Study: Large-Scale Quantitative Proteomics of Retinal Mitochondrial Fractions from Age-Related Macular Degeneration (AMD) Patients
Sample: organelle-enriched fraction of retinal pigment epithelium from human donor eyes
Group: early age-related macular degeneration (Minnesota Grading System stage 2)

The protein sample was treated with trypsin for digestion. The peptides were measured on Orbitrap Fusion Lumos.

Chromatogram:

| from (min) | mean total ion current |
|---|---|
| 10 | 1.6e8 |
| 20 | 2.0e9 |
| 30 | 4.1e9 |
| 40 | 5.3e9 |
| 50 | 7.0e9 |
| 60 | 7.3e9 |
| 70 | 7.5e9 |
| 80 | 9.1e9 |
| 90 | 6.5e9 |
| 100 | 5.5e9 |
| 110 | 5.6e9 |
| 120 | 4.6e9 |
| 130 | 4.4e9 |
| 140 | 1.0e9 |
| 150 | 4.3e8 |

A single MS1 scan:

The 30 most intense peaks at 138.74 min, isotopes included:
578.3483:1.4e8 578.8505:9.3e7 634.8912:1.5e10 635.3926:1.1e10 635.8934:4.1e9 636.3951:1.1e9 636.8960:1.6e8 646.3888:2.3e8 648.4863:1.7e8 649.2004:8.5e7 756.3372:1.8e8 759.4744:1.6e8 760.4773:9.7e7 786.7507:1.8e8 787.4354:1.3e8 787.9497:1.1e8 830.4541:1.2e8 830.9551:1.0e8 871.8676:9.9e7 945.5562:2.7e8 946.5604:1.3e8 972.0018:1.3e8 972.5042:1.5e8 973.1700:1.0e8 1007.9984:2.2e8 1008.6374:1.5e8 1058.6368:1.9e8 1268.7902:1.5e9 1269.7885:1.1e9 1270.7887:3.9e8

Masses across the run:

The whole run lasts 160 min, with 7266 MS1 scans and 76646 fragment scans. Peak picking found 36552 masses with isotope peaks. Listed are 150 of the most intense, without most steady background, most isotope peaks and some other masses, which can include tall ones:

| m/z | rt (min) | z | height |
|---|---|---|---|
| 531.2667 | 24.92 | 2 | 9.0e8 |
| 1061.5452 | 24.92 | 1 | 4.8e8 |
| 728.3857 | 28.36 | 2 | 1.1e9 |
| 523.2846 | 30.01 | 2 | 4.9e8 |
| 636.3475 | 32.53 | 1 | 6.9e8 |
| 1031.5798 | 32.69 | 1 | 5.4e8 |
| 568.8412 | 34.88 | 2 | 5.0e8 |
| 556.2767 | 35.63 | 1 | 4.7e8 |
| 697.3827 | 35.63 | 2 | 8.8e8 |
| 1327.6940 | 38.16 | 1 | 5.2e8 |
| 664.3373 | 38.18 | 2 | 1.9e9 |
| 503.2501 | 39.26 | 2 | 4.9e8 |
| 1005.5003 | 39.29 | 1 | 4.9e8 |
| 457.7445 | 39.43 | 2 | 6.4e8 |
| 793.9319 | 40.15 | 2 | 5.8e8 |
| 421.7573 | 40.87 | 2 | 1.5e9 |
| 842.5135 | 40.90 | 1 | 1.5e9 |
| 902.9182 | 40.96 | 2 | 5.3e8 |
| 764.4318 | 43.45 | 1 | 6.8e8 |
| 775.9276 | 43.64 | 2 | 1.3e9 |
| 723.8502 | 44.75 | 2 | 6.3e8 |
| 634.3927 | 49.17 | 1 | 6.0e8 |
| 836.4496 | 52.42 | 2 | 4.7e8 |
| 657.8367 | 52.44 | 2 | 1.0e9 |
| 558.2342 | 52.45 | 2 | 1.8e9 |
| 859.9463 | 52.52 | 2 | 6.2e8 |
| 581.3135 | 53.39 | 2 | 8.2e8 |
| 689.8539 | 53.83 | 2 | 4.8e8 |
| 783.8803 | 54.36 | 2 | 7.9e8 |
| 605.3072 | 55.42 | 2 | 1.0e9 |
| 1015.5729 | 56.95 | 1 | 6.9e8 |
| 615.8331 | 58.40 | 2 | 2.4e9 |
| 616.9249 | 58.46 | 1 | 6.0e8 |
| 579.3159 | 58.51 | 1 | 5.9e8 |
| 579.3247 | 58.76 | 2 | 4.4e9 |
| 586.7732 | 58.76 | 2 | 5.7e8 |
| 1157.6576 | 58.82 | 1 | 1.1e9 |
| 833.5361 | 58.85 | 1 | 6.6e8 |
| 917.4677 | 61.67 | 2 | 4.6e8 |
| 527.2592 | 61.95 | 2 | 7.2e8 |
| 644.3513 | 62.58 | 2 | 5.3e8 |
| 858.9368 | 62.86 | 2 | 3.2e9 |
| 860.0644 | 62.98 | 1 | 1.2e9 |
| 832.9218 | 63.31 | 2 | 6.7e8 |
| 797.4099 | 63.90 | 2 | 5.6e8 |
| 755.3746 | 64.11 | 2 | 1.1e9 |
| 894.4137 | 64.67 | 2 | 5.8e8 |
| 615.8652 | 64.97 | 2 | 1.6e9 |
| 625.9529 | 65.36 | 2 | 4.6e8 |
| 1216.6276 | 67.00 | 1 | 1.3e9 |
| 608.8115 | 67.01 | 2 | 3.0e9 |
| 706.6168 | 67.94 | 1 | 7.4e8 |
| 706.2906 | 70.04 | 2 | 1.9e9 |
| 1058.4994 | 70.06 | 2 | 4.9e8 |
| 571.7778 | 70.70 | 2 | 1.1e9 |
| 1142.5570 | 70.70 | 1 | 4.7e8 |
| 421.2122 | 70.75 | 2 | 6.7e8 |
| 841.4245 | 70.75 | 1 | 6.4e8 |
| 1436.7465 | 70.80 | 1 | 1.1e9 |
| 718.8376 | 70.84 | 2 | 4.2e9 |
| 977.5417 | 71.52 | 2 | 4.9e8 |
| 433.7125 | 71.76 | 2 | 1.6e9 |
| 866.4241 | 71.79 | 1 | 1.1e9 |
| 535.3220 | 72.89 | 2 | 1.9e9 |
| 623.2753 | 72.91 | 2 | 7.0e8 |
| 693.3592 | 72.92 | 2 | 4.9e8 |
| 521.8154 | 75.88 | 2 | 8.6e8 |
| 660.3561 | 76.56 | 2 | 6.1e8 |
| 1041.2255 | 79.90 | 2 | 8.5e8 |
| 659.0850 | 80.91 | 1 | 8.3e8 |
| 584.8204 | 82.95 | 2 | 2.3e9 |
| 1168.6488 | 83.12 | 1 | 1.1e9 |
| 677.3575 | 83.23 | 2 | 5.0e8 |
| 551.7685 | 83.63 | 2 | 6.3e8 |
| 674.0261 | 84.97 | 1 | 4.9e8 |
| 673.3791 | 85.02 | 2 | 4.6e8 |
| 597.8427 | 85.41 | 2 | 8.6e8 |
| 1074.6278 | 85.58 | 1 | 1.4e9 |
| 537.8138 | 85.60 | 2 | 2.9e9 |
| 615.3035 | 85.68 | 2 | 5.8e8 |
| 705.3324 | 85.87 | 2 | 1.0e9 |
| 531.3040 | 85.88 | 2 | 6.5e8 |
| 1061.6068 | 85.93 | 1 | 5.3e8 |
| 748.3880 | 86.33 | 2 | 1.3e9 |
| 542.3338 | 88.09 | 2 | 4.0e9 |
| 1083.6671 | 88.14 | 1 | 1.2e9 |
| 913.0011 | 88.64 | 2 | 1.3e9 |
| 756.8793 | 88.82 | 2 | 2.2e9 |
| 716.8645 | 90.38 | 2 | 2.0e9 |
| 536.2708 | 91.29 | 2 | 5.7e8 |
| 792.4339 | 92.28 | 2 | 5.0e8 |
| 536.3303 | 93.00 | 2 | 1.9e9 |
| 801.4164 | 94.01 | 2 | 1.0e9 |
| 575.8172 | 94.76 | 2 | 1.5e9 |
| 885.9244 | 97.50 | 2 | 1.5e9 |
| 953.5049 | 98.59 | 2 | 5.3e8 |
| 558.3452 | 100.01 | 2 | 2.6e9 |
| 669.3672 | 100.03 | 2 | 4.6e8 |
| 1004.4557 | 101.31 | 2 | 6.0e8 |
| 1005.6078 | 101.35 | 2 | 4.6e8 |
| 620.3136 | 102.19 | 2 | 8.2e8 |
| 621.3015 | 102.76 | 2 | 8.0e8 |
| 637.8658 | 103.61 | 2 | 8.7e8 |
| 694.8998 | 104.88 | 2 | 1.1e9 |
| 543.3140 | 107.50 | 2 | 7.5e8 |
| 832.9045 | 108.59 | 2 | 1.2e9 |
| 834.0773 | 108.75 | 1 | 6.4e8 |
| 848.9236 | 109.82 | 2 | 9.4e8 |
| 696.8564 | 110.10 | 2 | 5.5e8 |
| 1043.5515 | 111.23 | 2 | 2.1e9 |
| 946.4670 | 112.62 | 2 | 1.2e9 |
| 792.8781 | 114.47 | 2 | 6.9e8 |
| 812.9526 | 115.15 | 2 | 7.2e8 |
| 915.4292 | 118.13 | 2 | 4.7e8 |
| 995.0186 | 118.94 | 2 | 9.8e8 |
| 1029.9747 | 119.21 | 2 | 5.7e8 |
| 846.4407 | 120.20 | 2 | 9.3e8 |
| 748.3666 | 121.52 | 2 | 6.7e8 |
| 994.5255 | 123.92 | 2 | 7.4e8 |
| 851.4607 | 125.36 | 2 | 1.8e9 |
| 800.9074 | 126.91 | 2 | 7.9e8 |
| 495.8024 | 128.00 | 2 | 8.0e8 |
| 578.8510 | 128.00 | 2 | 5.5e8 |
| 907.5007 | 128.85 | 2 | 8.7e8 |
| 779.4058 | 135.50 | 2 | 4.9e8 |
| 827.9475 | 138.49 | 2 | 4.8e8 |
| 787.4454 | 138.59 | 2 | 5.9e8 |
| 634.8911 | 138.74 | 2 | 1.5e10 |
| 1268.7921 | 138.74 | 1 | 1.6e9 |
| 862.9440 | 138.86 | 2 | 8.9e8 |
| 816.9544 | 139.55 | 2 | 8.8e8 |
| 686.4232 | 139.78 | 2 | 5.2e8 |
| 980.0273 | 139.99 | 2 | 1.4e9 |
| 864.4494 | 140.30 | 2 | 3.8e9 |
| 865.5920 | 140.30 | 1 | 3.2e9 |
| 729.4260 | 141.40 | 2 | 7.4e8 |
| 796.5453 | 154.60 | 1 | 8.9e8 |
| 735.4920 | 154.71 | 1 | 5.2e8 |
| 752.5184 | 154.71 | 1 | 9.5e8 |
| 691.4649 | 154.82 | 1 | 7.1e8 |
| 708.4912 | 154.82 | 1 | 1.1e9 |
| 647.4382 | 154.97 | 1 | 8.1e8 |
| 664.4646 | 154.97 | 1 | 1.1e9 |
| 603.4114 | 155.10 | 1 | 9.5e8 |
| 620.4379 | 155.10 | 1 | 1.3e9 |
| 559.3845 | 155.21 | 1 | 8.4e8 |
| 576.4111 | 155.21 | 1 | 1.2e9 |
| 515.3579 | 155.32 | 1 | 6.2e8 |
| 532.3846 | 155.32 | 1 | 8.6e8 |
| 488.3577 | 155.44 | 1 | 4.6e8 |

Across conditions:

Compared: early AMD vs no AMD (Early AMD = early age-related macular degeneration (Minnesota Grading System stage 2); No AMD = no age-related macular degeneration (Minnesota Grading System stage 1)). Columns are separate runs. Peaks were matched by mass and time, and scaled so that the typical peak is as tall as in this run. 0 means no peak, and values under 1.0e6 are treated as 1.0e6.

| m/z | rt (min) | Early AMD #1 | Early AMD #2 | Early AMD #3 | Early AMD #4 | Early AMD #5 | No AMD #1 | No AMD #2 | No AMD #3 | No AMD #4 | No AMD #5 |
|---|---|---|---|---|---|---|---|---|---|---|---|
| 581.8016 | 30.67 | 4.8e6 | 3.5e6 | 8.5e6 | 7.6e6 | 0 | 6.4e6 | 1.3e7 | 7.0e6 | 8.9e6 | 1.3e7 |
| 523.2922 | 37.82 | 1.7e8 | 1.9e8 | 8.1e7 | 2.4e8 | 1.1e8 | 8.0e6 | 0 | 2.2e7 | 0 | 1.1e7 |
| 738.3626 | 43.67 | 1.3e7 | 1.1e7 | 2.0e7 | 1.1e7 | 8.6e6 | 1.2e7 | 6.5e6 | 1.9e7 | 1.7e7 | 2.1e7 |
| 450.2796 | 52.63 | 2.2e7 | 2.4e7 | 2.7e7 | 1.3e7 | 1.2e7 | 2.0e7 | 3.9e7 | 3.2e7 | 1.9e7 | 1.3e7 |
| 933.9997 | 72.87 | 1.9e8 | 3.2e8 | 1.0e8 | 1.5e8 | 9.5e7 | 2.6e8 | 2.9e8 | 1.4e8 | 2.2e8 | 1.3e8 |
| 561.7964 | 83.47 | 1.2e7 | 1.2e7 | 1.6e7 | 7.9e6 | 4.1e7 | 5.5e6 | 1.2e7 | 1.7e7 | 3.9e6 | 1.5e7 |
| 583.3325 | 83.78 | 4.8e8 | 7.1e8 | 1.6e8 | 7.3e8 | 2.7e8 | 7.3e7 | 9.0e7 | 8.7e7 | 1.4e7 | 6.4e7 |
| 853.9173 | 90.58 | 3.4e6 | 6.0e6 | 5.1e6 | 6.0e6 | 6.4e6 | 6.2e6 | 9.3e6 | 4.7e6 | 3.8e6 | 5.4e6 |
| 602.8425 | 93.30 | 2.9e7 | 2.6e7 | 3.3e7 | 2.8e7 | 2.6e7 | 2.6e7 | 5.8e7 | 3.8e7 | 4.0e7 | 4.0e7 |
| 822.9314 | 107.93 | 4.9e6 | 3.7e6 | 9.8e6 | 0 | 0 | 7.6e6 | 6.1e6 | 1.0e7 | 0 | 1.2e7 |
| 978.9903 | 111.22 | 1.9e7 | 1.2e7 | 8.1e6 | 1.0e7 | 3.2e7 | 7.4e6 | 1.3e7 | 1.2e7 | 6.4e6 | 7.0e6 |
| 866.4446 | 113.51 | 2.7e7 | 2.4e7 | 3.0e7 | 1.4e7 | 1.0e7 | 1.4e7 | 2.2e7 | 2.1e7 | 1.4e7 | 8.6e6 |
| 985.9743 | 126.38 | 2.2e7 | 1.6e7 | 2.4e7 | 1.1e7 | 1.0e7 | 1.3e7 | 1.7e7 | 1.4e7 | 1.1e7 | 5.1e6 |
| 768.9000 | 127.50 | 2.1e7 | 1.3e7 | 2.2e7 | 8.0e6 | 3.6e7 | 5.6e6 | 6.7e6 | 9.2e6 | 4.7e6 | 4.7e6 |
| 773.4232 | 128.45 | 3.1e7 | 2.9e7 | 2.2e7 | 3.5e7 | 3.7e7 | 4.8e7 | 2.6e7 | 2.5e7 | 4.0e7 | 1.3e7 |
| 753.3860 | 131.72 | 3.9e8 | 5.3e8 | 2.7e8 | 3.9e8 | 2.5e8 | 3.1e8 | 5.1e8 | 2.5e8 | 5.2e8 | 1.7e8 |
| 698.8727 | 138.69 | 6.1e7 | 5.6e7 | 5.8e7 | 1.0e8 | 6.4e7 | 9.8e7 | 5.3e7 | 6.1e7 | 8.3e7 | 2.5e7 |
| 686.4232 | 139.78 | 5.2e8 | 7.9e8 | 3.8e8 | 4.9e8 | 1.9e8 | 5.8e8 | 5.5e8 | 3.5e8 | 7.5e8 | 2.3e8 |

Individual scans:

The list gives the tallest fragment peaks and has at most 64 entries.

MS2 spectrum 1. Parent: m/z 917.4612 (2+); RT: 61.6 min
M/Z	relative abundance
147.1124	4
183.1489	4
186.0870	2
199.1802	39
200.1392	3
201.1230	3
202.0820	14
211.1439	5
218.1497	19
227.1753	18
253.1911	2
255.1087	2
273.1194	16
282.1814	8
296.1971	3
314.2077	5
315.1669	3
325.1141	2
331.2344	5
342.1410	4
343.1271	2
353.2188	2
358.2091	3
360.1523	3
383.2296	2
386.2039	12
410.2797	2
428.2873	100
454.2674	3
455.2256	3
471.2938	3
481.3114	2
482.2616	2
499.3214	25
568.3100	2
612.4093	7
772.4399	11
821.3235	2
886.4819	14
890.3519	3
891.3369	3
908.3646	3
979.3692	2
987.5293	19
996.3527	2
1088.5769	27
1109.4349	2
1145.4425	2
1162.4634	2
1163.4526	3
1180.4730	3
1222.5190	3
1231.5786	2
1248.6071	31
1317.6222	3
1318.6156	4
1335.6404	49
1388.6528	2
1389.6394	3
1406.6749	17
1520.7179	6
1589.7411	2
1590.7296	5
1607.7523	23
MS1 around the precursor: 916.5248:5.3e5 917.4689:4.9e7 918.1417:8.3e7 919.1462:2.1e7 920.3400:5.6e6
Possible peptides:
1. IISNASC[+57.0215]TTNC[+57.0215]LAPLAK | 0.99
Protein: Glyceraldehyde-3-phosphate dehydrogenase (GAPDH, P04406)
Annotation:
m/z 147.1124: y1
m/z 218.1497: y2
m/z 331.2344: y3
m/z 428.2873: y4
m/z 499.3214: y5
m/z 612.4093: y6
m/z 772.4399: y7
m/z 886.4819: y8
m/z 987.5293: y9
m/z 1088.5769: y10
m/z 1248.6071: y11
m/z 1335.6404: y12
m/z 1406.6749: y13
m/z 1520.7179: y14
m/z 1607.7523: y15
m/z 227.1753: b2
m/z 314.2077: b3
m/z 1222.5190: b11
m/z 200.1392: y2-18
m/z 201.1230: y2-17
m/z 1231.5786: y11-17
m/z 1317.6222: y12-18
m/z 1318.6156: y12-17
m/z 1589.7411: y15-18
m/z 1590.7296: y15-17
m/z 296.1971: b3-18
m/z 482.2616: b5-17
m/z 568.3100: b6-18
m/z 199.1802: a2
m/z 183.1489: PL-28 internal
m/z 186.0870: NA internal
m/z 202.0820: SN internal
m/z 211.1439: PL internal
m/z 255.1087: SNA-18 internal
m/z 273.1194: SNA internal
m/z 282.1814: LAP internal
m/z 315.1669: ISN internal
m/z 353.2188: APLA internal
m/z 360.1523: SNAS internal
m/z 386.2039: ISNA internal

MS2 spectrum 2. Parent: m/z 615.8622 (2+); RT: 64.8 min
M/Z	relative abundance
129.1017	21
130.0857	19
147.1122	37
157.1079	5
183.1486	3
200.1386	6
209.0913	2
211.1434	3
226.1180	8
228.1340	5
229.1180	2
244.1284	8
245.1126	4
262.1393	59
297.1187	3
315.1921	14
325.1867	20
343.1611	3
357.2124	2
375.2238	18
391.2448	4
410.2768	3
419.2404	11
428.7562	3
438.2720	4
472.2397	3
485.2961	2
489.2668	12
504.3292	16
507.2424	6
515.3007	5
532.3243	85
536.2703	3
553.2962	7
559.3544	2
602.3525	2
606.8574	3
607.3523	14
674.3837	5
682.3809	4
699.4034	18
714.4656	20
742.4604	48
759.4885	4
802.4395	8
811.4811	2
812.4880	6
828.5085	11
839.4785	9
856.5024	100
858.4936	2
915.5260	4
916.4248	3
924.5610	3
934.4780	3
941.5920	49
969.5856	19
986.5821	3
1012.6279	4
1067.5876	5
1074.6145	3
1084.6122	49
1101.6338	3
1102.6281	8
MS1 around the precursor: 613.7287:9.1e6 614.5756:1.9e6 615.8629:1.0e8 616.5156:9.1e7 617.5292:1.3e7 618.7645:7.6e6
Possible peptides:
1. RYVLPLNIDK | 0.99
Protein: Retinoid isomerohydrolase (RPE65, Q16518)
Annotation:
m/z 147.1122: y1
m/z 262.1393: y2
m/z 375.2238: y3
m/z 489.2668: y4
m/z 602.3525: y5
m/z 699.4034: y6
m/z 812.4880: y7
m/z 1074.6145: y9
m/z 419.2404: b3
m/z 532.3243: b4
m/z 315.1921: b5^2
m/z 742.4604: b6
m/z 856.5024: b7
m/z 428.7562: b7^2
m/z 969.5856: b8
m/z 485.2961: b8^2
m/z 1084.6122: b9
m/z 129.1017: y1-18
m/z 130.0857: y1-17
m/z 244.1284: y2-18
m/z 245.1126: y2-17
m/z 357.2124: y3-18
m/z 472.2397: y4-17
m/z 682.3809: y6-17
m/z 515.3007: b4-17
m/z 839.4785: b7-17
m/z 1067.5876: b9-17
m/z 391.2448: a3
m/z 504.3292: a4
m/z 714.4656: a6
m/z 828.5085: a7
m/z 941.5920: a8
m/z 606.8574: precursor-18^2
m/z 607.3523: precursor-17^2
m/z 183.1486: LP-28 internal
m/z 200.1386: LN-28 internal
m/z 211.1434: LP internal
m/z 228.1340: LN internal
m/z 229.1180: ID internal
m/z 325.1867: PLN internal
m/z 343.1611: NID internal
m/z 438.2720: LPLN internal
m/z 553.2962: PLNID internal
Probable second peptide in the scan: ENALQDSILAR, 2+, precursor 615.33. Ions: y5 559.3544, y6 674.3837, y7 802.4395, y8 915.5260

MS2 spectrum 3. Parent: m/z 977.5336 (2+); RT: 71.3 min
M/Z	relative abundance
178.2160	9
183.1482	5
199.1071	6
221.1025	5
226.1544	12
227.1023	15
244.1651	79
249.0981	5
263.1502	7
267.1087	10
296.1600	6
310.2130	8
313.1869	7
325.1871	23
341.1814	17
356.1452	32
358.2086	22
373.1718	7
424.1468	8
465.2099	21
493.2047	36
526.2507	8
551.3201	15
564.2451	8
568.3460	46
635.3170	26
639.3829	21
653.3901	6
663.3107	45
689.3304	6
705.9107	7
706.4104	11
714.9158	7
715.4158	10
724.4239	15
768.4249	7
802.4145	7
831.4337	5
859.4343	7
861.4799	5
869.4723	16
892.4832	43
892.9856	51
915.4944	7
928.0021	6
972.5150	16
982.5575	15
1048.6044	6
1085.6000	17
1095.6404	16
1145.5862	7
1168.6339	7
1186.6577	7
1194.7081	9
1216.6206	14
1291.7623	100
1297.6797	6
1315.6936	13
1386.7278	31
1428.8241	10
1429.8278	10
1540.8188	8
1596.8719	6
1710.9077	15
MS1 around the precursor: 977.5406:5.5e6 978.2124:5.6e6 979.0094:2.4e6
Possible peptides:
1. VAPEEHPVLLTEAPLNPK | 0.99
Protein: Actin, cytoplasmic 2 (ACTG1, P63261) (or a close relative)
Annotation:
m/z 244.1651: y2
m/z 358.2086: y3
m/z 568.3460: y5
m/z 639.3829: y6
m/z 768.4249: y7
m/z 869.4723: y8
m/z 982.5575: y9
m/z 1095.6404: y10
m/z 1194.7081: y11
m/z 1291.7623: y12
m/z 1428.8241: y13
m/z 714.9158: y13^2
m/z 892.4832: y16^2
m/z 928.0021: y17^2
m/z 526.2507: b5
m/z 663.3107: b6
m/z 859.4343: b8
m/z 972.5150: b9
m/z 1085.6000: b10
m/z 1186.6577: b11
m/z 1315.6936: b12
m/z 1386.7278: b13
m/z 1596.8719: b15
m/z 1710.9077: b16
m/z 226.1544: y2-18
m/z 341.1814: y3-17
m/z 551.3201: y5-17
m/z 705.9107: y13-18^2
m/z 1168.6339: b11-18
m/z 1297.6797: b12-18
m/z 635.3170: a6
m/z 831.4337: a8
m/z 199.1071: PE-28 internal
m/z 227.1023: PE internal
m/z 249.0981: EH-18 internal
m/z 267.1087: EH internal
m/z 310.2130: PVL internal
m/z 325.1871: PLN internal
m/z 356.1452: PEE internal
m/z 493.2047: PEEH internal
m/z 653.3901: PVLLTE internal
m/z 689.3304: PEEHPV internal
m/z 706.4104: y13-18^2 isotope
m/z 715.4158: y13^2 isotope
m/z 892.9856: y16^2 isotope
m/z 1429.8278: y13 isotope

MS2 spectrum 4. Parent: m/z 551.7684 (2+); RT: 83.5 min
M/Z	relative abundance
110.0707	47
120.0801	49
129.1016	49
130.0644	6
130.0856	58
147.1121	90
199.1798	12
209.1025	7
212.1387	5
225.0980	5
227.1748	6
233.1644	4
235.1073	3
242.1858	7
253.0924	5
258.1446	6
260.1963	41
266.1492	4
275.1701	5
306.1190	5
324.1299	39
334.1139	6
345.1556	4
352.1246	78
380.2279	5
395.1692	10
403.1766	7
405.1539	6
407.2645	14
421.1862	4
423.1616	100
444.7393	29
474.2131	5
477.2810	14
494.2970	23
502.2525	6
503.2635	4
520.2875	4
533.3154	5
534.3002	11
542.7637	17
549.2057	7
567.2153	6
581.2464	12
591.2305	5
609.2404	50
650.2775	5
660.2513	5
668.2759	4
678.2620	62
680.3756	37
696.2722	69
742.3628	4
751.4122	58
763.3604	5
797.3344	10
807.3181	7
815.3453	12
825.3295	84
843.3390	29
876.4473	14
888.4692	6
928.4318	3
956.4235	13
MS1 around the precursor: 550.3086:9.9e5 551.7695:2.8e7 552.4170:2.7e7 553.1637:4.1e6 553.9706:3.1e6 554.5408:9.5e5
Possible peptides:
1. [+42.0106]-GDHAWSFLK | 0.99
Protein: ADP/ATP translocase 1 (SLC25A4, P12235)
Annotation:
m/z 147.1121: y1
m/z 260.1963: y2
m/z 407.2645: y3
m/z 494.2970: y4
m/z 680.3756: y5
m/z 751.4122: y6
m/z 888.4692: y7
m/z 444.7393: y7^2
m/z 502.2525: y8^2
m/z 352.1246: b3
m/z 423.1616: b4
m/z 609.2404: b5
m/z 696.2722: b6
m/z 843.3390: b7
m/z 956.4235: b8
m/z 129.1016: y1-18
m/z 130.0856: y1-17
m/z 242.1858: y2-18
m/z 334.1139: b3-18
m/z 405.1539: b4-18
m/z 591.2305: b5-18
m/z 678.2620: b6-18
m/z 825.3295: b7-18
m/z 324.1299: a3
m/z 395.1692: a4
m/z 581.2464: a5
m/z 668.2759: a6
m/z 815.3453: a7
m/z 928.4318: a8
m/z 542.7637: precursor-18^2
m/z 209.1025: HA internal
m/z 225.0980: DH-28 internal
m/z 235.1073: SF internal
m/z 253.0924: DH internal
m/z 345.1556: AWS internal
m/z 403.1766: WSF-18 internal
m/z 421.1862: WSF internal
m/z 110.0707: immonium H
m/z 120.0801: immonium F

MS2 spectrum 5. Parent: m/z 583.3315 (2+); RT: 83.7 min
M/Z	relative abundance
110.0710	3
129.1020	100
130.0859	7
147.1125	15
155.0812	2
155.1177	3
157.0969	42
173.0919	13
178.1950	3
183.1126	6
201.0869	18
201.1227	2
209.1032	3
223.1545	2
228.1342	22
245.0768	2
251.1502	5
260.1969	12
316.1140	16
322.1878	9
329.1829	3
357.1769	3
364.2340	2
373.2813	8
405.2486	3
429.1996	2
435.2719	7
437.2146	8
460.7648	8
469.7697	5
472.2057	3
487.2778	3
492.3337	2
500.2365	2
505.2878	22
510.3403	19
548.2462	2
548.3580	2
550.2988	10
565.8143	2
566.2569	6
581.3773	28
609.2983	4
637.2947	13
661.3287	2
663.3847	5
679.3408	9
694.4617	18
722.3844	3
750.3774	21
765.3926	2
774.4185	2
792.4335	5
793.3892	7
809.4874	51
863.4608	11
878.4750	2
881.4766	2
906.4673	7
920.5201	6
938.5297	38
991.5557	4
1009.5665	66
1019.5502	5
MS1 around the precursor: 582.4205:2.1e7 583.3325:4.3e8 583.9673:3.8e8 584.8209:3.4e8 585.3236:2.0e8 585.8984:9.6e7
Possible peptides:
1. GVAEDIAHILK | 0.99
Protein: Retinol-binding protein 3 (RBP3, P10745)
Annotation:
m/z 147.1125: y1
m/z 260.1969: y2
m/z 373.2813: y3
m/z 510.3403: y4
m/z 581.3773: y5
m/z 694.4617: y6
m/z 809.4874: y7
m/z 405.2486: y7^2
m/z 938.5297: y8
m/z 469.7697: y8^2
m/z 1009.5665: y9
m/z 505.2878: y9^2
m/z 157.0969: b2
m/z 228.1342: b3
m/z 357.1769: b4
m/z 472.2057: b5
m/z 793.3892: b8
m/z 906.4673: b9
m/z 1019.5502: b10
m/z 130.0859: y1-17
m/z 920.5201: y8-18
m/z 460.7648: y8-18^2
m/z 991.5557: y9-18
m/z 129.1020: a2
m/z 329.1829: a4
m/z 765.3926: a8
m/z 878.4750: a9
m/z 173.0919: AE-28 internal
m/z 201.0869: AE internal
m/z 209.1032: AH internal
m/z 223.1545: HI-28 internal
m/z 245.0768: ED internal
m/z 251.1502: HI internal
m/z 316.1140: AED internal
m/z 322.1878: IAH internal
m/z 364.2340: HIL internal
m/z 429.1996: AEDI internal
m/z 435.2719: IAHI internal
m/z 437.2146: DIAH internal
m/z 110.0710: immonium H

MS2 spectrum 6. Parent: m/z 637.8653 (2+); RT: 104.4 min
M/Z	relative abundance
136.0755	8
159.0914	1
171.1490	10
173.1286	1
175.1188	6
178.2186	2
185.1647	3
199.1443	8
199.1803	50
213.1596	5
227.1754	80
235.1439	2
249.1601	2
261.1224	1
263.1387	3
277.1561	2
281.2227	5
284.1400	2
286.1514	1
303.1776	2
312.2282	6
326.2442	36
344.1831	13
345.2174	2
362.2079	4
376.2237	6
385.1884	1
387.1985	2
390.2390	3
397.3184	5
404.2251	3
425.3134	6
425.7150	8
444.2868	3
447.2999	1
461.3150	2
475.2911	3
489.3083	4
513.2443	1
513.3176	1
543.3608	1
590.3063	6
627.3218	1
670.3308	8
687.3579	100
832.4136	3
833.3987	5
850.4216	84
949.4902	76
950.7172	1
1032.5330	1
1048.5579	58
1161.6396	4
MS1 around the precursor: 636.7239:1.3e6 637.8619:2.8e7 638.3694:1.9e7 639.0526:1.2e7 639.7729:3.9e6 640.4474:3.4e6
Possible peptides:
1. LLVVYPWTQR | 0.99
Protein: Hemoglobin subunit beta (HBB, P68871) (or a close relative)
Annotation:
m/z 175.1188: y1
m/z 303.1776: y2
m/z 404.2251: y3
m/z 590.3063: y4
m/z 687.3579: y5
m/z 344.1831: y5^2
m/z 850.4216: y6
m/z 425.7150: y6^2
m/z 949.4902: y7
m/z 1048.5579: y8
m/z 1161.6396: y9
m/z 227.1754: b2
m/z 326.2442: b3
m/z 425.3134: b4
m/z 286.1514: y2-17
m/z 387.1985: y3-17
m/z 670.3308: y5-17
m/z 832.4136: y6-18
m/z 833.3987: y6-17
m/z 199.1803: a2
m/z 397.3184: a4
m/z 171.1490: VV-28 internal
m/z 185.1647: LV-28 internal
m/z 199.1443: VV internal
m/z 213.1596: LV internal
m/z 235.1439: VY-28 internal
m/z 261.1224: YP internal
m/z 263.1387: VY internal
m/z 284.1400: PW internal
m/z 312.2282: LVV internal
m/z 362.2079: VVY internal
m/z 385.1884: PWT internal
m/z 475.2911: LVVY internal
m/z 513.2443: PWTQ internal
m/z 136.0755: immonium Y
m/z 159.0914: immonium W

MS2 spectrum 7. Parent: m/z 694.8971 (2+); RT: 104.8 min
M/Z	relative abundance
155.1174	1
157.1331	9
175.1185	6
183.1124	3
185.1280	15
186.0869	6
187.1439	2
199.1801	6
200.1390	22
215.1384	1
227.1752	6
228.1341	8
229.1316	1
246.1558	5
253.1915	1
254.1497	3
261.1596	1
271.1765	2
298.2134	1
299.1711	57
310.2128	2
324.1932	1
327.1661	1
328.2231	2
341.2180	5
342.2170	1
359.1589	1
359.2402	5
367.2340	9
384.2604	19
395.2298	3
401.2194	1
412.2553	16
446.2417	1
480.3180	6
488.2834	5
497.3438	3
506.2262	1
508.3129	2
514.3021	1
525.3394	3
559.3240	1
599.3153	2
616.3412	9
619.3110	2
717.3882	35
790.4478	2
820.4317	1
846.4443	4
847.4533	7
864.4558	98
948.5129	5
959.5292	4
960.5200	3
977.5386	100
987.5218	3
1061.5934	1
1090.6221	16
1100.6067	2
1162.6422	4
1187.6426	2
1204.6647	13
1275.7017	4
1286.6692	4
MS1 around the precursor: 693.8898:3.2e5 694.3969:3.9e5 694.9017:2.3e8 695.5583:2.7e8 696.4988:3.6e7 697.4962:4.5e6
Possible peptides:
1. LANILFTQELAR | 0.99
Protein: Retinol dehydrogenase 11 (RDH11, Q8TC12)
Annotation:
m/z 175.1185: y1
m/z 246.1558: y2
m/z 359.2402: y3
m/z 488.2834: y4
m/z 616.3412: y5
m/z 717.3882: y6
m/z 864.4558: y7
m/z 977.5386: y8
m/z 1090.6221: y9
m/z 1204.6647: y10
m/z 1275.7017: y11
m/z 185.1280: b2
m/z 299.1711: b3
m/z 412.2553: b4
m/z 525.3394: b5
m/z 229.1316: y2-17
m/z 342.2170: y3-17
m/z 599.3153: y5-17
m/z 846.4443: y7-18
m/z 959.5292: y8-18
m/z 960.5200: y8-17
m/z 1187.6426: y10-17
m/z 395.2298: b4-17
m/z 508.3129: b5-17
m/z 157.1331: a2
m/z 271.1765: a3
m/z 384.2604: a4
m/z 497.3438: a5
m/z 186.0869: AN internal
m/z 200.1390: NI-28 internal
m/z 228.1341: NI internal
m/z 261.1596: LF internal
m/z 341.2180: NIL internal
m/z 506.2262: FTQE internal
Probable second peptide in the scan: IITLTGPTNAIFK, 2+, precursor 694.91. Ions: b2 227.1752, b3 328.2231, y7 790.4478, y9 948.5129, y10 1061.5934, y11 1162.6422

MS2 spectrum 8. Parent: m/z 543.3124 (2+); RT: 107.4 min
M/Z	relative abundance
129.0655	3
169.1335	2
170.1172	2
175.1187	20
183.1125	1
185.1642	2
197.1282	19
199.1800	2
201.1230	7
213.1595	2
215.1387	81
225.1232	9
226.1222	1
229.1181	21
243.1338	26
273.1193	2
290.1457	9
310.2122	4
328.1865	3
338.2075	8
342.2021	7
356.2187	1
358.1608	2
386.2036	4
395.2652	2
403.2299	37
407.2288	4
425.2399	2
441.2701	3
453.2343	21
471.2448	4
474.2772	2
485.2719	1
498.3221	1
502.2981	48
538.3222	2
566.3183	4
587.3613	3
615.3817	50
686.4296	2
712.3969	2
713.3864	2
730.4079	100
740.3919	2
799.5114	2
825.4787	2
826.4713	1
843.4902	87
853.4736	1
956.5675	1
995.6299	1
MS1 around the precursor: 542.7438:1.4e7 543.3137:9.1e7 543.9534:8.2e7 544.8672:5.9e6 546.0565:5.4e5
Possible peptides:
1. EIIDLVLDR | 0.99
Protein: Tubulin alpha-1A chain (TUBA1A, Q71U36) (or a close relative)
Annotation:
m/z 175.1187: y1
m/z 290.1457: y2
m/z 403.2299: y3
m/z 502.2981: y4
m/z 615.3817: y5
m/z 730.4079: y6
m/z 843.4902: y7
m/z 243.1338: b2
m/z 356.2187: b3
m/z 471.2448: b4
m/z 273.1193: y2-17
m/z 386.2036: y3-17
m/z 485.2719: y4-17
m/z 712.3969: y6-18
m/z 713.3864: y6-17
m/z 825.4787: y7-18
m/z 826.4713: y7-17
m/z 225.1232: b2-18
m/z 338.2075: b3-18
m/z 453.2343: b4-18
m/z 566.3183: b5-18
m/z 215.1387: a2
m/z 185.1642: LV-28 internal
m/z 201.1230: ID-28 internal
m/z 213.1595: LV internal
m/z 229.1181: ID internal
m/z 328.1865: DLV internal
m/z 342.2021: IID internal
m/z 441.2701: IDLV internal
Probable second peptide in the scan: NELHNLLDKPQLQGIPVLVLGNKR, 5+, precursor 542.52. Ions: y4 474.2772, y5 587.3613, y6 686.4296, y7 799.5114, y9 995.6299

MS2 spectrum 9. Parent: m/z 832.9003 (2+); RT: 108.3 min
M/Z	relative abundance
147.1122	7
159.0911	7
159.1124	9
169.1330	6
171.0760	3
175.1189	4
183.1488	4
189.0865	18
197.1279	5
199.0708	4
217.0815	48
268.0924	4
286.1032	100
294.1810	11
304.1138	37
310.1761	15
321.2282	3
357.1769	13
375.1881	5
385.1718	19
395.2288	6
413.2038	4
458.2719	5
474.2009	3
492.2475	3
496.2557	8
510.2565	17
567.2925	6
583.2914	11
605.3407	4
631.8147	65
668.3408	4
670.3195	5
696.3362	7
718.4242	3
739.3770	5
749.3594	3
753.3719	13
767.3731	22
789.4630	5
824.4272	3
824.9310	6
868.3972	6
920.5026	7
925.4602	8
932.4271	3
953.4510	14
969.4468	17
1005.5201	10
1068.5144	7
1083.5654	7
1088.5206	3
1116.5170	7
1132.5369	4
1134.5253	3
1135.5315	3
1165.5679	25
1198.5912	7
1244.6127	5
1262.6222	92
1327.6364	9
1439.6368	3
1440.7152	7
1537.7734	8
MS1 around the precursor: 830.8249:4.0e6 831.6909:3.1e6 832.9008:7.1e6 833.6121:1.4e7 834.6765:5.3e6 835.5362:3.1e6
Possible peptides:
1. SESVPPVTDWAWYK | 0.99
Protein: Basigin (BSG, P35613)
Annotation:
m/z 147.1122: y1
m/z 310.1761: y2
m/z 496.2557: y3
m/z 567.2925: y4
m/z 753.3719: y5
m/z 868.3972: y6
m/z 969.4468: y7
m/z 1068.5144: y8
m/z 1165.5679: y9
m/z 583.2914: y9^2
m/z 1262.6222: y10
m/z 631.8147: y10^2
m/z 217.0815: b2
m/z 304.1138: b3
m/z 1244.6127: y10-18
m/z 199.0708: b2-18
m/z 286.1032: b3-18
m/z 385.1718: b4-18
m/z 189.0865: a2
m/z 169.1330: VP-28 internal
m/z 197.1279: VP internal
m/z 294.1810: VPP internal
m/z 395.2288: PPVT internal
m/z 413.2038: ESVP internal
m/z 474.2009: TDWA internal
m/z 510.2565: PPVTD internal
m/z 670.3195: PVTDWA internal
m/z 696.3362: PPVTDW internal
m/z 159.0911: immonium W

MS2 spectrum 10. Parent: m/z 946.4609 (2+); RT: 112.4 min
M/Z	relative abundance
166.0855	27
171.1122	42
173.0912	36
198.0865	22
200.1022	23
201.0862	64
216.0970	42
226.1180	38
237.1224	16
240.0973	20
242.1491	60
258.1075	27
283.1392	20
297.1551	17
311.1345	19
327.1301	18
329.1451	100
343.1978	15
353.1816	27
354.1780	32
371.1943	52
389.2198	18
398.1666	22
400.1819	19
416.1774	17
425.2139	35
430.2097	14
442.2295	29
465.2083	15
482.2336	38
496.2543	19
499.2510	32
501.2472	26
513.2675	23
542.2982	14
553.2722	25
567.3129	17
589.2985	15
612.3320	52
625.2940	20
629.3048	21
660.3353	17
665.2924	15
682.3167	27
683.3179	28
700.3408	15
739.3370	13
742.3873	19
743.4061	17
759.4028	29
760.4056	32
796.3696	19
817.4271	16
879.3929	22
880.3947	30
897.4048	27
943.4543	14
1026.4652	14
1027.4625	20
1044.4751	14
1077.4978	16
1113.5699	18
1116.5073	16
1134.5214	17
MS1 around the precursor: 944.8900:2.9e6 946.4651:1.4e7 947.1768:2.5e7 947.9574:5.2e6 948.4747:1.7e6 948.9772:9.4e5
Possible peptides:
1. AVAEQLFGPQAQAENTAF | 0.90
Protein: Retinaldehyde-binding protein 1 (RLBP1, P12271)
Annotation:
m/z 166.0855: y1
m/z 237.1224: y2
m/z 171.1122: b2
m/z 242.1491: b3
m/z 371.1943: b4
m/z 499.2510: b5
m/z 612.3320: b6
m/z 759.4028: b7
m/z 353.1816: b4-18
m/z 343.1978: a4
m/z 283.1392: GPQ internal
m/z 297.1551: PQA internal
m/z 311.1345: AEQ-18 internal
m/z 329.1451: AEQ internal
m/z 354.1780: GPQA internal
m/z 389.2198: QLF internal
m/z 400.1819: AQAE internal
m/z 416.1774: AENT internal
m/z 425.2139: PQAQ internal
m/z 430.2097: FGPQ internal
m/z 442.2295: AEQL internal
m/z 625.2940: PQAQAE internal

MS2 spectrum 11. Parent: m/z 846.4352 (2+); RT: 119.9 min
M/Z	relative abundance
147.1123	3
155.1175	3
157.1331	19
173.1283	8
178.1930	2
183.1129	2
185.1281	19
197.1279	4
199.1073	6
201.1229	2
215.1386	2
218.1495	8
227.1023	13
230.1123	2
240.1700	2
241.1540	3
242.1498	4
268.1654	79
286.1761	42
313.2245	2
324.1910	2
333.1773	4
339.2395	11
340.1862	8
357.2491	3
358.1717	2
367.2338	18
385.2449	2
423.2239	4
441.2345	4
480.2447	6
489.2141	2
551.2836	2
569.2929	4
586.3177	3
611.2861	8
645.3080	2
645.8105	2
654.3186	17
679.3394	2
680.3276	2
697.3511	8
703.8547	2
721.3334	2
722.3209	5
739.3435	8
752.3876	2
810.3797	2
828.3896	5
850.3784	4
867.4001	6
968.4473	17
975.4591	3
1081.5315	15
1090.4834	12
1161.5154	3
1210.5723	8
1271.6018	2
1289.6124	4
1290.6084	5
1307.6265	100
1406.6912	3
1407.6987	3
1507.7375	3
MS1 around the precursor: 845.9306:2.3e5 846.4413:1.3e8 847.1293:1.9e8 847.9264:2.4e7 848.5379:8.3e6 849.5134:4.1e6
Possible peptides:
1. ALTVPELTQQMFDAK | 0.99
Protein: Tubulin beta-4B chain (TUBB4B, P68371) (or a close relative)
Annotation:
m/z 147.1123: y1
m/z 218.1495: y2
m/z 333.1773: y3
m/z 480.2447: y4
m/z 611.2861: y5
m/z 739.3435: y6
m/z 867.4001: y7
m/z 968.4473: y8
m/z 1081.5315: y9
m/z 1210.5723: y10
m/z 1307.6265: y11
m/z 654.3186: y11^2
m/z 1406.6912: y12
m/z 703.8547: y12^2
m/z 1507.7375: y13
m/z 185.1281: b2
m/z 286.1761: b3
m/z 385.2449: b4
m/z 201.1229: y2-17
m/z 721.3334: y6-18
m/z 722.3209: y6-17
m/z 850.3784: y7-17
m/z 1289.6124: y11-18
m/z 1290.6084: y11-17
m/z 645.3080: y11-18^2
m/z 645.8105: y11-17^2
m/z 268.1654: b3-18
m/z 367.2338: b4-18
m/z 157.1331: a2
m/z 357.2491: a4
m/z 197.1279: VP internal
m/z 199.1073: PE-28 internal
m/z 215.1386: LT internal
m/z 227.1023: PE internal
m/z 230.1123: TQ internal
m/z 340.1862: PEL internal
m/z 358.1717: TQQ internal
m/z 441.2345: PELT internal
m/z 489.2141: TQQM internal
m/z 569.2929: PELTQ internal
m/z 697.3511: PELTQQ internal
m/z 1407.6987: y12 isotope

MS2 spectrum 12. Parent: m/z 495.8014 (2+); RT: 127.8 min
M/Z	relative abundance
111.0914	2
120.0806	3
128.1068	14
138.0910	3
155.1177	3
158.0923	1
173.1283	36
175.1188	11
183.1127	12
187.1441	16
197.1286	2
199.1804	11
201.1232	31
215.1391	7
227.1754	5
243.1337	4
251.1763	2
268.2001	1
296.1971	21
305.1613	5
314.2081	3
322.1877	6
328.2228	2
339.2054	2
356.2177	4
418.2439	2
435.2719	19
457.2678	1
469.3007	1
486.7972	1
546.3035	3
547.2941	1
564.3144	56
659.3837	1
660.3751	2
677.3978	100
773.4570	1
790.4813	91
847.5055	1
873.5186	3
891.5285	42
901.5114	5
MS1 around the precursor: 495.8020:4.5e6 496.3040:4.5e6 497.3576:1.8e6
Possible peptides:
1. VTILELFR | 0.99
Protein: Solute carrier family 2, facilitated glucose transporter member 1 (SLC2A1, P11166)
Annotation:
m/z 175.1188: y1
m/z 322.1877: y2
m/z 435.2719: y3
m/z 564.3144: y4
m/z 677.3978: y5
m/z 339.2054: y5^2
m/z 790.4813: y6
m/z 891.5285: y7
m/z 201.1232: b2
m/z 314.2081: b3
m/z 158.0923: y1-17
m/z 305.1613: y2-17
m/z 418.2439: y3-17
m/z 546.3035: y4-18
m/z 659.3837: y5-18
m/z 660.3751: y5-17
m/z 773.4570: y6-17
m/z 873.5186: y7-18
m/z 183.1127: b2-18
m/z 296.1971: b3-18
m/z 173.1283: a2
m/z 486.7972: precursor-18^2
m/z 187.1441: TI-28 internal
m/z 197.1286: TI-18 internal
m/z 199.1804: IL-28 internal
m/z 215.1391: TI internal
m/z 227.1754: IL internal
m/z 243.1337: LE internal
m/z 328.2228: TIL internal
m/z 356.2177: ILE internal
m/z 457.2678: TILE internal
m/z 469.3007: ILEL internal
m/z 120.0806: immonium F

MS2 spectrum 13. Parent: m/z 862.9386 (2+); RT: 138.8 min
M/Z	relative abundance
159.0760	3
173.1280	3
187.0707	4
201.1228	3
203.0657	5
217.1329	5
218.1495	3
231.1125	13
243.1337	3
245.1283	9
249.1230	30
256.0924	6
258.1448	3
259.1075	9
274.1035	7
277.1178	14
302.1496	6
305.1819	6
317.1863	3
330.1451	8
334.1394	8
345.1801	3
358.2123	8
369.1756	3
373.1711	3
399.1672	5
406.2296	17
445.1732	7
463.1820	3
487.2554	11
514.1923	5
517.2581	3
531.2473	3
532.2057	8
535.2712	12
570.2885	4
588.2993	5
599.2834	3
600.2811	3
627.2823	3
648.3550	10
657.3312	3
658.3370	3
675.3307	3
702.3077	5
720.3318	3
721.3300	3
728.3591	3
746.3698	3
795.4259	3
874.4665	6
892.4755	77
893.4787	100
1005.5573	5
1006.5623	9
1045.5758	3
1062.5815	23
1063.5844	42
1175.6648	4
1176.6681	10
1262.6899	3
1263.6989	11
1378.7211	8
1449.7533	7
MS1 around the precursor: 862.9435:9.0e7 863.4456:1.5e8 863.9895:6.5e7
Possible peptides:
1. EFADSLGIPFLETSAK | 0.99
Protein: Ras-related protein Rab-1A (RAB1A, P62820) (or a close relative)
Annotation:
m/z 218.1495: y2
m/z 305.1819: y3
m/z 406.2296: y4
m/z 535.2712: y5
m/z 648.3550: y6
m/z 795.4259: y7
m/z 892.4755: y8
m/z 1005.5573: y9
m/z 1062.5815: y10
m/z 1175.6648: y11
m/z 1262.6899: y12
m/z 277.1178: b2
m/z 463.1820: b4
m/z 201.1228: y2-17
m/z 517.2581: y5-18
m/z 874.4665: y8-18
m/z 259.1075: b2-18
m/z 330.1451: b3-18
m/z 445.1732: b4-18
m/z 532.2057: b5-18
m/z 702.3077: b7-18
m/z 249.1230: a2
m/z 159.0760: SA internal
m/z 187.0707: AD internal
m/z 203.0657: DS internal
m/z 217.1329: PF-28 internal
m/z 243.1337: LE internal
m/z 245.1283: PF internal
m/z 256.0924: ADS-18 internal
m/z 258.1448: SLG internal
m/z 274.1035: ADS internal
m/z 334.1394: FAD internal
m/z 358.2123: IPF internal
m/z 373.1711: DSLG internal
m/z 487.2554: PFLE internal
m/z 588.2993: PFLET internal
m/z 675.3307: PFLETS internal

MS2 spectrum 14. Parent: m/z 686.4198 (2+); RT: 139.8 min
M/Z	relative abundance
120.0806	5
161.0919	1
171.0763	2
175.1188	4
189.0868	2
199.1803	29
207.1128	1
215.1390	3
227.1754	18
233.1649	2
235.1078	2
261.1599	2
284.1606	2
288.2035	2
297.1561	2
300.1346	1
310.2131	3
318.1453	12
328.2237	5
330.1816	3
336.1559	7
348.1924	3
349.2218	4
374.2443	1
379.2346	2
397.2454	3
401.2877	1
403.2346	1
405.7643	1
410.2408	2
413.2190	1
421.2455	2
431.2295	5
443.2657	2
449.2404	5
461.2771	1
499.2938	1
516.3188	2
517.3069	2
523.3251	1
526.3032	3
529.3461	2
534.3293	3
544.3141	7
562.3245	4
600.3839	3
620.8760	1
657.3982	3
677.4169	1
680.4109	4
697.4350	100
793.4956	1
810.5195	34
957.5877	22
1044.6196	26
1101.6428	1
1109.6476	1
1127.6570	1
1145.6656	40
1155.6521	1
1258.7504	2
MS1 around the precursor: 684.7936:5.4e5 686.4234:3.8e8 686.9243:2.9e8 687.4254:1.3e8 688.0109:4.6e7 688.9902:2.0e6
Possible peptides:
1. LLTSFLPAQLLR | 0.99
Protein: Amino acid transporter heavy chain SLC3A2 (SLC3A2, P08195)
Annotation:
m/z 175.1188: y1
m/z 288.2035: y2
m/z 401.2877: y3
m/z 529.3461: y4
m/z 600.3839: y5
m/z 697.4350: y6
m/z 349.2218: y6^2
m/z 810.5195: y7
m/z 405.7643: y7^2
m/z 957.5877: y8
m/z 1044.6196: y9
m/z 1145.6656: y10
m/z 1258.7504: y11
m/z 227.1754: b2
m/z 328.2237: b3
m/z 562.3245: b5
m/z 680.4109: y6-17
m/z 793.4956: y7-17
m/z 1127.6570: y10-18
m/z 620.8760: y11-18^2
m/z 310.2131: b3-18
m/z 397.2454: b4-18
m/z 544.3141: b5-18
m/z 657.3982: b6-18
m/z 199.1803: a2
m/z 534.3293: a5
m/z 677.4169: precursor-18^2
m/z 161.0919: TS-28 internal
m/z 171.0763: TS-18 internal
m/z 189.0868: TS internal
m/z 207.1128: SF-28 internal
m/z 215.1390: LT internal
m/z 233.1649: FL-28 internal
m/z 235.1078: SF internal
m/z 261.1599: FL internal
m/z 297.1561: PAQ internal
m/z 318.1453: TSF-18 internal
m/z 330.1816: SFL-18 internal
m/z 336.1559: TSF internal
m/z 348.1924: SFL internal
m/z 410.2408: LPAQ internal
m/z 449.2404: LTSF internal
m/z 523.3251: PAQLL internal
m/z 120.0806: immonium F

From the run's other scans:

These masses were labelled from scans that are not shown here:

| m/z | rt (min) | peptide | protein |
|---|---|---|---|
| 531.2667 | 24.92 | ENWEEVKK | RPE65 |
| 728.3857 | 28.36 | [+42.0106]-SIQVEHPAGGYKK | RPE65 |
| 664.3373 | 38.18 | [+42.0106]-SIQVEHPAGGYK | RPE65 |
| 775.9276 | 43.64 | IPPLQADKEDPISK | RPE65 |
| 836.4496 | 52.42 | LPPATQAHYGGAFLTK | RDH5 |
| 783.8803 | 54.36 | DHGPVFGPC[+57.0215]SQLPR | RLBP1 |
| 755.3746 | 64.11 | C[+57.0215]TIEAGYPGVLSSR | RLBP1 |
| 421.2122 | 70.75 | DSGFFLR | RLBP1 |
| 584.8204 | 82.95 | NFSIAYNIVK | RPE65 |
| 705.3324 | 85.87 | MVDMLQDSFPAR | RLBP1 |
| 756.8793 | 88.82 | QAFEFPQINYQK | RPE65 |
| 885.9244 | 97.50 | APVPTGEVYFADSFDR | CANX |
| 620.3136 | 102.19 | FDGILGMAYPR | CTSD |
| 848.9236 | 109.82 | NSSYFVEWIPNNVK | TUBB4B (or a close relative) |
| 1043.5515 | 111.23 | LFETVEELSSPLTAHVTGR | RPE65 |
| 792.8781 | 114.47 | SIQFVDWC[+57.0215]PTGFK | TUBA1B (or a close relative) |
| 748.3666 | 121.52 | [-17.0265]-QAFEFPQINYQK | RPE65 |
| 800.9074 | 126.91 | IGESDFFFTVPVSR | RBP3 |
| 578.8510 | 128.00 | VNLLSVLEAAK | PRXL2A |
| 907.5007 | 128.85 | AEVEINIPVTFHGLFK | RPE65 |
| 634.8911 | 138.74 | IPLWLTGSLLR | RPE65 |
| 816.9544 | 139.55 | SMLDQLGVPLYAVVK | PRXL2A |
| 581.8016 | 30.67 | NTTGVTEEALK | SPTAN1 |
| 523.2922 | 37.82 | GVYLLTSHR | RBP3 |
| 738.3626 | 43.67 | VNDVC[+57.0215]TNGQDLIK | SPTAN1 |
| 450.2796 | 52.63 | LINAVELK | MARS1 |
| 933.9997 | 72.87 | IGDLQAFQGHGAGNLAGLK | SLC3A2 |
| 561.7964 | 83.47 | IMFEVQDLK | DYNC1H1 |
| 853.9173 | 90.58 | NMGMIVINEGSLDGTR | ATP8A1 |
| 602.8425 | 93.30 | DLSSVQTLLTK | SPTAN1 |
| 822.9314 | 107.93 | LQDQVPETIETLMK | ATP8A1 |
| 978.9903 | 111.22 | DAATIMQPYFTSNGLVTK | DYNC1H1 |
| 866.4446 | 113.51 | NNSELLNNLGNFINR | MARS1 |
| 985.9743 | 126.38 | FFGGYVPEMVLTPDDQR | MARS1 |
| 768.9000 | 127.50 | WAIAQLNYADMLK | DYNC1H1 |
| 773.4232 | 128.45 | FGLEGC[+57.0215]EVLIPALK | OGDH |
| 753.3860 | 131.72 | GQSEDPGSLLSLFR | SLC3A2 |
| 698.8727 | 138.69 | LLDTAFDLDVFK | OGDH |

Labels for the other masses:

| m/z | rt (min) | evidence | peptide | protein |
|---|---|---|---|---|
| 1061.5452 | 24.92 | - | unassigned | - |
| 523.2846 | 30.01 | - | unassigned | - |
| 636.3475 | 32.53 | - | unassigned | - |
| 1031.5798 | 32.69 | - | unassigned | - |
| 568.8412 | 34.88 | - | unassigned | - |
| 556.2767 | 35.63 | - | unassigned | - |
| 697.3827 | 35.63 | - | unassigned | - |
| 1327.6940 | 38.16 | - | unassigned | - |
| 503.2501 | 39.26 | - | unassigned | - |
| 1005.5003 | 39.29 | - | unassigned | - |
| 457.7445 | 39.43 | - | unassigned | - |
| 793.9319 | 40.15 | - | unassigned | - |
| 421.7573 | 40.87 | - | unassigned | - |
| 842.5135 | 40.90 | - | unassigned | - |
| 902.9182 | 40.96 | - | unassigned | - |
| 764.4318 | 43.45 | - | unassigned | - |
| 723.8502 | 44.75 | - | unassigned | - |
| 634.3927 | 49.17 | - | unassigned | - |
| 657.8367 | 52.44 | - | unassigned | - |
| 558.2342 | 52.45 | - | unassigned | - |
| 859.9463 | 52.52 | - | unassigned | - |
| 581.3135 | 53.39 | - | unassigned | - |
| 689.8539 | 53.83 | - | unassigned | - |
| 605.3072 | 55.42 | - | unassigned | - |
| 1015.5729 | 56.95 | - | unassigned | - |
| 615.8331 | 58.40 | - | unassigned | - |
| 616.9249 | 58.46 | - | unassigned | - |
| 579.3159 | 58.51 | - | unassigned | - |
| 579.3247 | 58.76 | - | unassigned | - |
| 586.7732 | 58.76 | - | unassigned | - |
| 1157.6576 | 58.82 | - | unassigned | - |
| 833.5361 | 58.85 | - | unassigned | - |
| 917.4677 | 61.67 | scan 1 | IISNASC[+57.0215]TTNC[+57.0215]LAPLAK | GAPDH |
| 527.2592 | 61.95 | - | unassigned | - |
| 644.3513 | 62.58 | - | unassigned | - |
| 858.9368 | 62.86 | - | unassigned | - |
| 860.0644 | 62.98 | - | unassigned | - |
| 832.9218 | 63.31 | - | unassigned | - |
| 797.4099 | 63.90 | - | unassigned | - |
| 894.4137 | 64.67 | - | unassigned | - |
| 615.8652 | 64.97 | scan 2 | RYVLPLNIDK | RPE65 |
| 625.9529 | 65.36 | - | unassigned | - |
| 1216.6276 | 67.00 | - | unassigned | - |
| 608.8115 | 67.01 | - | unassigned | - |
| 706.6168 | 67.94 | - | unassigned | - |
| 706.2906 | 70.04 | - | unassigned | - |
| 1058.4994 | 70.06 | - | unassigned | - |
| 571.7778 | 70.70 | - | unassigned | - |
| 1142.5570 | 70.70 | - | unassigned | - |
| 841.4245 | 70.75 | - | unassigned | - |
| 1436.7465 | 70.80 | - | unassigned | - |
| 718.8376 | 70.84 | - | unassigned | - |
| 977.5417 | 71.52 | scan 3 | VAPEEHPVLLTEAPLNPK | ACTG1 (or a close relative) |
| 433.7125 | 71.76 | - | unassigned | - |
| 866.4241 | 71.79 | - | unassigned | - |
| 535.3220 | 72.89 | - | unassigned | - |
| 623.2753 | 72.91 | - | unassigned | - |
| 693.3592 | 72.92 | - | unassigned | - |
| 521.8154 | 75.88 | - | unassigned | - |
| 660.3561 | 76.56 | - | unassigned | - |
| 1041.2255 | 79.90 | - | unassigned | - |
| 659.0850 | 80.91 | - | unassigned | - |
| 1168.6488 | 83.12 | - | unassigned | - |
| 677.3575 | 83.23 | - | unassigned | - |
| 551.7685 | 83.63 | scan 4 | [+42.0106]-GDHAWSFLK | SLC25A4 |
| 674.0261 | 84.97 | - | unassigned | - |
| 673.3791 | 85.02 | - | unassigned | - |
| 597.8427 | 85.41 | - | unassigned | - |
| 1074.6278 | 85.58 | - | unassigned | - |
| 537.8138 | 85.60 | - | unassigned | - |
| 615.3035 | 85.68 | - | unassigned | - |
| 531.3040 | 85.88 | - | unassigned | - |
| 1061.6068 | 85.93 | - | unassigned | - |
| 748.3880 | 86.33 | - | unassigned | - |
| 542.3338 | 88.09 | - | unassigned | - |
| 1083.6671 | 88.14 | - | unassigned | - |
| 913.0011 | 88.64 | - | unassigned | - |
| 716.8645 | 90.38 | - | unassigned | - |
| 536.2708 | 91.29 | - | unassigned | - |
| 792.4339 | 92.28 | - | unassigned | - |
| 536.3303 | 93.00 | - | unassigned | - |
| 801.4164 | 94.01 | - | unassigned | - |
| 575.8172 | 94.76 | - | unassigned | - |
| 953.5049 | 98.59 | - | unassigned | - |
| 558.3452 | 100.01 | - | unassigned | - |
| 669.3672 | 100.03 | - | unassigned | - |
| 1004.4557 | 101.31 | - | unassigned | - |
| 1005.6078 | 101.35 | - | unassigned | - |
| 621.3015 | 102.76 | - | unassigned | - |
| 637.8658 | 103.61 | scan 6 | LLVVYPWTQR | HBB (or a close relative) |
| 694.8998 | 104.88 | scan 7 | LANILFTQELAR | RDH11 |
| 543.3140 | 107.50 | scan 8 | EIIDLVLDR | TUBA1A (or a close relative) |
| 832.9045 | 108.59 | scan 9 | SESVPPVTDWAWYK | BSG |
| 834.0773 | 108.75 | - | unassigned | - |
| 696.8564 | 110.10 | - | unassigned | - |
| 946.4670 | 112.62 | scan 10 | AVAEQLFGPQAQAENTAF | RLBP1 |
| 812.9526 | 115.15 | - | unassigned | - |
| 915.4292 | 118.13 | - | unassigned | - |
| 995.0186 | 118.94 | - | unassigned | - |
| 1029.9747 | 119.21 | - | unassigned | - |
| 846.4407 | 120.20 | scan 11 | ALTVPELTQQMFDAK | TUBB4B (or a close relative) |
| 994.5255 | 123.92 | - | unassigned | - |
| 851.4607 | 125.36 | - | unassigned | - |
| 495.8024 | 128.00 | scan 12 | VTILELFR | SLC2A1 |
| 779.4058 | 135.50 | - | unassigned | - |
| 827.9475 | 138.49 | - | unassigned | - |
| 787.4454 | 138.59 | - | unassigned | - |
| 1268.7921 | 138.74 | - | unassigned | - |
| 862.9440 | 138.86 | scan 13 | EFADSLGIPFLETSAK | RAB1A (or a close relative) |
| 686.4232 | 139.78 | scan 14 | LLTSFLPAQLLR | SLC3A2 |
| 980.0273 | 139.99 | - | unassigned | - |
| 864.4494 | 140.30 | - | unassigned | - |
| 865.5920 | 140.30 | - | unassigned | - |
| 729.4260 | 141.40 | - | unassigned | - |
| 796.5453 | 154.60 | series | probably a PEG-type polymer or detergent, one of a series 44.026 Da apart in neutral mass | - |
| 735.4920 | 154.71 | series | probably a PEG-type polymer or detergent, one of a series 44.026 Da apart in neutral mass | - |
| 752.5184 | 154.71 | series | probably a PEG-type polymer or detergent, one of a series 44.026 Da apart in neutral mass | - |
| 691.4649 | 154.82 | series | probably a PEG-type polymer or detergent, one of a series 44.026 Da apart in neutral mass | - |
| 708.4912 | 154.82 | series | probably a PEG-type polymer or detergent, one of a series 44.026 Da apart in neutral mass | - |
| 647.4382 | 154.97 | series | probably a PEG-type polymer or detergent, one of a series 44.026 Da apart in neutral mass | - |
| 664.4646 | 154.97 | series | probably a PEG-type polymer or detergent, one of a series 44.026 Da apart in neutral mass | - |
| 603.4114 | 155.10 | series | probably a PEG-type polymer or detergent, one of a series 44.026 Da apart in neutral mass | - |
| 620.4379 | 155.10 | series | probably a PEG-type polymer or detergent, one of a series 44.026 Da apart in neutral mass | - |
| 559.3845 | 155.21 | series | probably a PEG-type polymer or detergent, one of a series 44.026 Da apart in neutral mass | - |
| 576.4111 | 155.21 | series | probably a PEG-type polymer or detergent, one of a series 44.026 Da apart in neutral mass | - |
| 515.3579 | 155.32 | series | probably a PEG-type polymer or detergent, one of a series 44.026 Da apart in neutral mass | - |
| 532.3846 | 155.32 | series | probably a PEG-type polymer or detergent, one of a series 44.026 Da apart in neutral mass | - |
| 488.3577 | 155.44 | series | probably a PEG-type polymer or detergent, one of a series 44.026 Da apart in neutral mass | - |
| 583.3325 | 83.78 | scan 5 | GVAEDIAHILK | RBP3 |

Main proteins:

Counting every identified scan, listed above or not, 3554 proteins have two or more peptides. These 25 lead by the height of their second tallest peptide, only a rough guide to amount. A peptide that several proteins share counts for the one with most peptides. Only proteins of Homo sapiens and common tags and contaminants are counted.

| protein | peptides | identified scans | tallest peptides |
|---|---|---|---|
| Retinoid isomerohydrolase (RPE65, Q16518) | 141 | 507 | 1.5e10 2.3e9 2.2e9 |
| Retinaldehyde-binding protein 1 (RLBP1, P12271) | 46 | 155 | 2.0e9 1.2e9 1.1e9 |
| Tubulin beta-4B chain (TUBB4B, P68371) | 65 | 194 | 9.4e8 9.3e8 9.1e8 |
| Retinol dehydrogenase 5 (RDH5, Q92781) | 50 | 116 | 8.2e8 7.0e8 4.7e8 |
| Peroxiredoxin-like 2A (PRXL2A, Q9BRX8) | 25 | 53 | 8.8e8 5.5e8 1.1e8 |
| Actin, cytoplasmic 2 (ACTG1, P63261) | 49 | 139 | 1.3e9 4.9e8 2.7e8 |
| Retinol-binding protein 3 (RBP3, P10745) | 117 | 203 | 7.9e8 4.8e8 1.9e8 |
| Hemoglobin subunit beta (HBB, P68871) | 29 | 81 | 8.7e8 4.6e8 1.6e8 |
| Tubulin alpha-1B chain (TUBA1B, P68363) (or a close relative) | 3 | 6 | 6.9e8 4.1e8 0 |
| Amino acid transporter heavy chain SLC3A2 (SLC3A2, P08195) | 46 | 66 | 5.2e8 3.9e8 1.9e8 |
| Calnexin (CANX, P27824) | 57 | 142 | 1.5e9 3.8e8 3.1e8 |
| ATP synthase F(1) complex subunit beta, mitochondrial (ATP5F1B, P06576) | 52 | 112 | 4.4e8 3.8e8 1.3e8 |
| Basigin (BSG, P35613) | 25 | 84 | 1.2e9 3.7e8 2.5e8 |
| Tubulin alpha-1A chain (TUBA1A, Q71U36) (or a close relative) | 65 | 137 | 7.5e8 3.5e8 1.4e8 |
| Ras-related protein Rab-7a (RAB7A, P51149) | 23 | 37 | 3.4e8 3.4e8 1.8e8 |
| Retinol dehydrogenase 11 (RDH11, Q8TC12) | 31 | 63 | 1.1e9 3.2e8 2.9e8 |
| ATP synthase F(1) complex subunit alpha, mitochondrial (ATP5F1A, P25705) | 46 | 87 | 3.2e8 3.1e8 3.0e8 |
| Histone H2A type 1-A (H2AC1, Q96QV6) (or a close relative) | 7 | 8 | 3.9e8 3.0e8 8.3e6 |
| Elongation factor 1-alpha 1 (EEF1A1, P68104) (or a close relative) | 54 | 108 | 7.1e8 2.9e8 2.8e8 |
| ADP/ATP translocase 2 (SLC25A5, P05141) | 30 | 57 | 1.2e9 2.6e8 1.3e8 |
| Cathepsin D (CTSD, P07339) | 39 | 115 | 8.2e8 2.4e8 1.9e8 |
| Protein disulfide-isomerase (P4HB, P07237) | 43 | 79 | 2.5e8 2.4e8 1.4e8 |
| Glyceraldehyde-3-phosphate dehydrogenase (GAPDH, P04406) | 31 | 64 | 4.6e8 2.4e8 3.3e7 |
| ADP/ATP translocase 1 (SLC25A4, P12235) | 10 | 27 | 6.3e8 2.4e8 2.0e8 |
| Sodium/potassium-transporting ATPase subunit alpha-1 (ATP1A1, P05023) | 60 | 107 | 4.0e8 2.3e8 1.4e8 |

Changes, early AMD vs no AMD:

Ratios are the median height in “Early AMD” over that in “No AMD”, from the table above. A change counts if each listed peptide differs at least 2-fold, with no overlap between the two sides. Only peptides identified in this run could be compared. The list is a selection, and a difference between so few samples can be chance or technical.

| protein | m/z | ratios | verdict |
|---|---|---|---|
| Retinol-binding protein 3 (RBP3, P10745) | 583.3325, 523.2922 | 6.6, 21 | more in Early AMD |
| Cytoplasmic dynein 1 heavy chain 1 (DYNC1H1, Q14204) | 768.9000, 978.9903, 561.7964 | 3.8, 1.6, 1 | not clearly different |
| Methionine--tRNA ligase, cytoplasmic (MARS1, P56192) | 866.4446, 450.2796, 985.9743 | 1.7, 1.1, 1.2 | not clearly different |
| 2-oxoglutarate dehydrogenase complex component E1 (OGDH, Q02218) | 698.8727, 773.4232 | 1, 1.2 | not clearly different |
| Amino acid transporter heavy chain SLC3A2 (SLC3A2, P08195) | 686.4232, 753.3860, 933.9997 | 0.89, 1.3, 0.68 | not clearly different |
| Phospholipid-transporting ATPase IA (ATP8A1, Q9Y2Q0) | 822.9314, 853.9173 | 0.49, 1.1 | not clearly different |
| Spectrin alpha chain, non-erythrocytic 1 (SPTAN1, Q13813) | 602.8425, 738.3626, 581.8016 | 0.7, 0.65, 0.54 | not clearly different |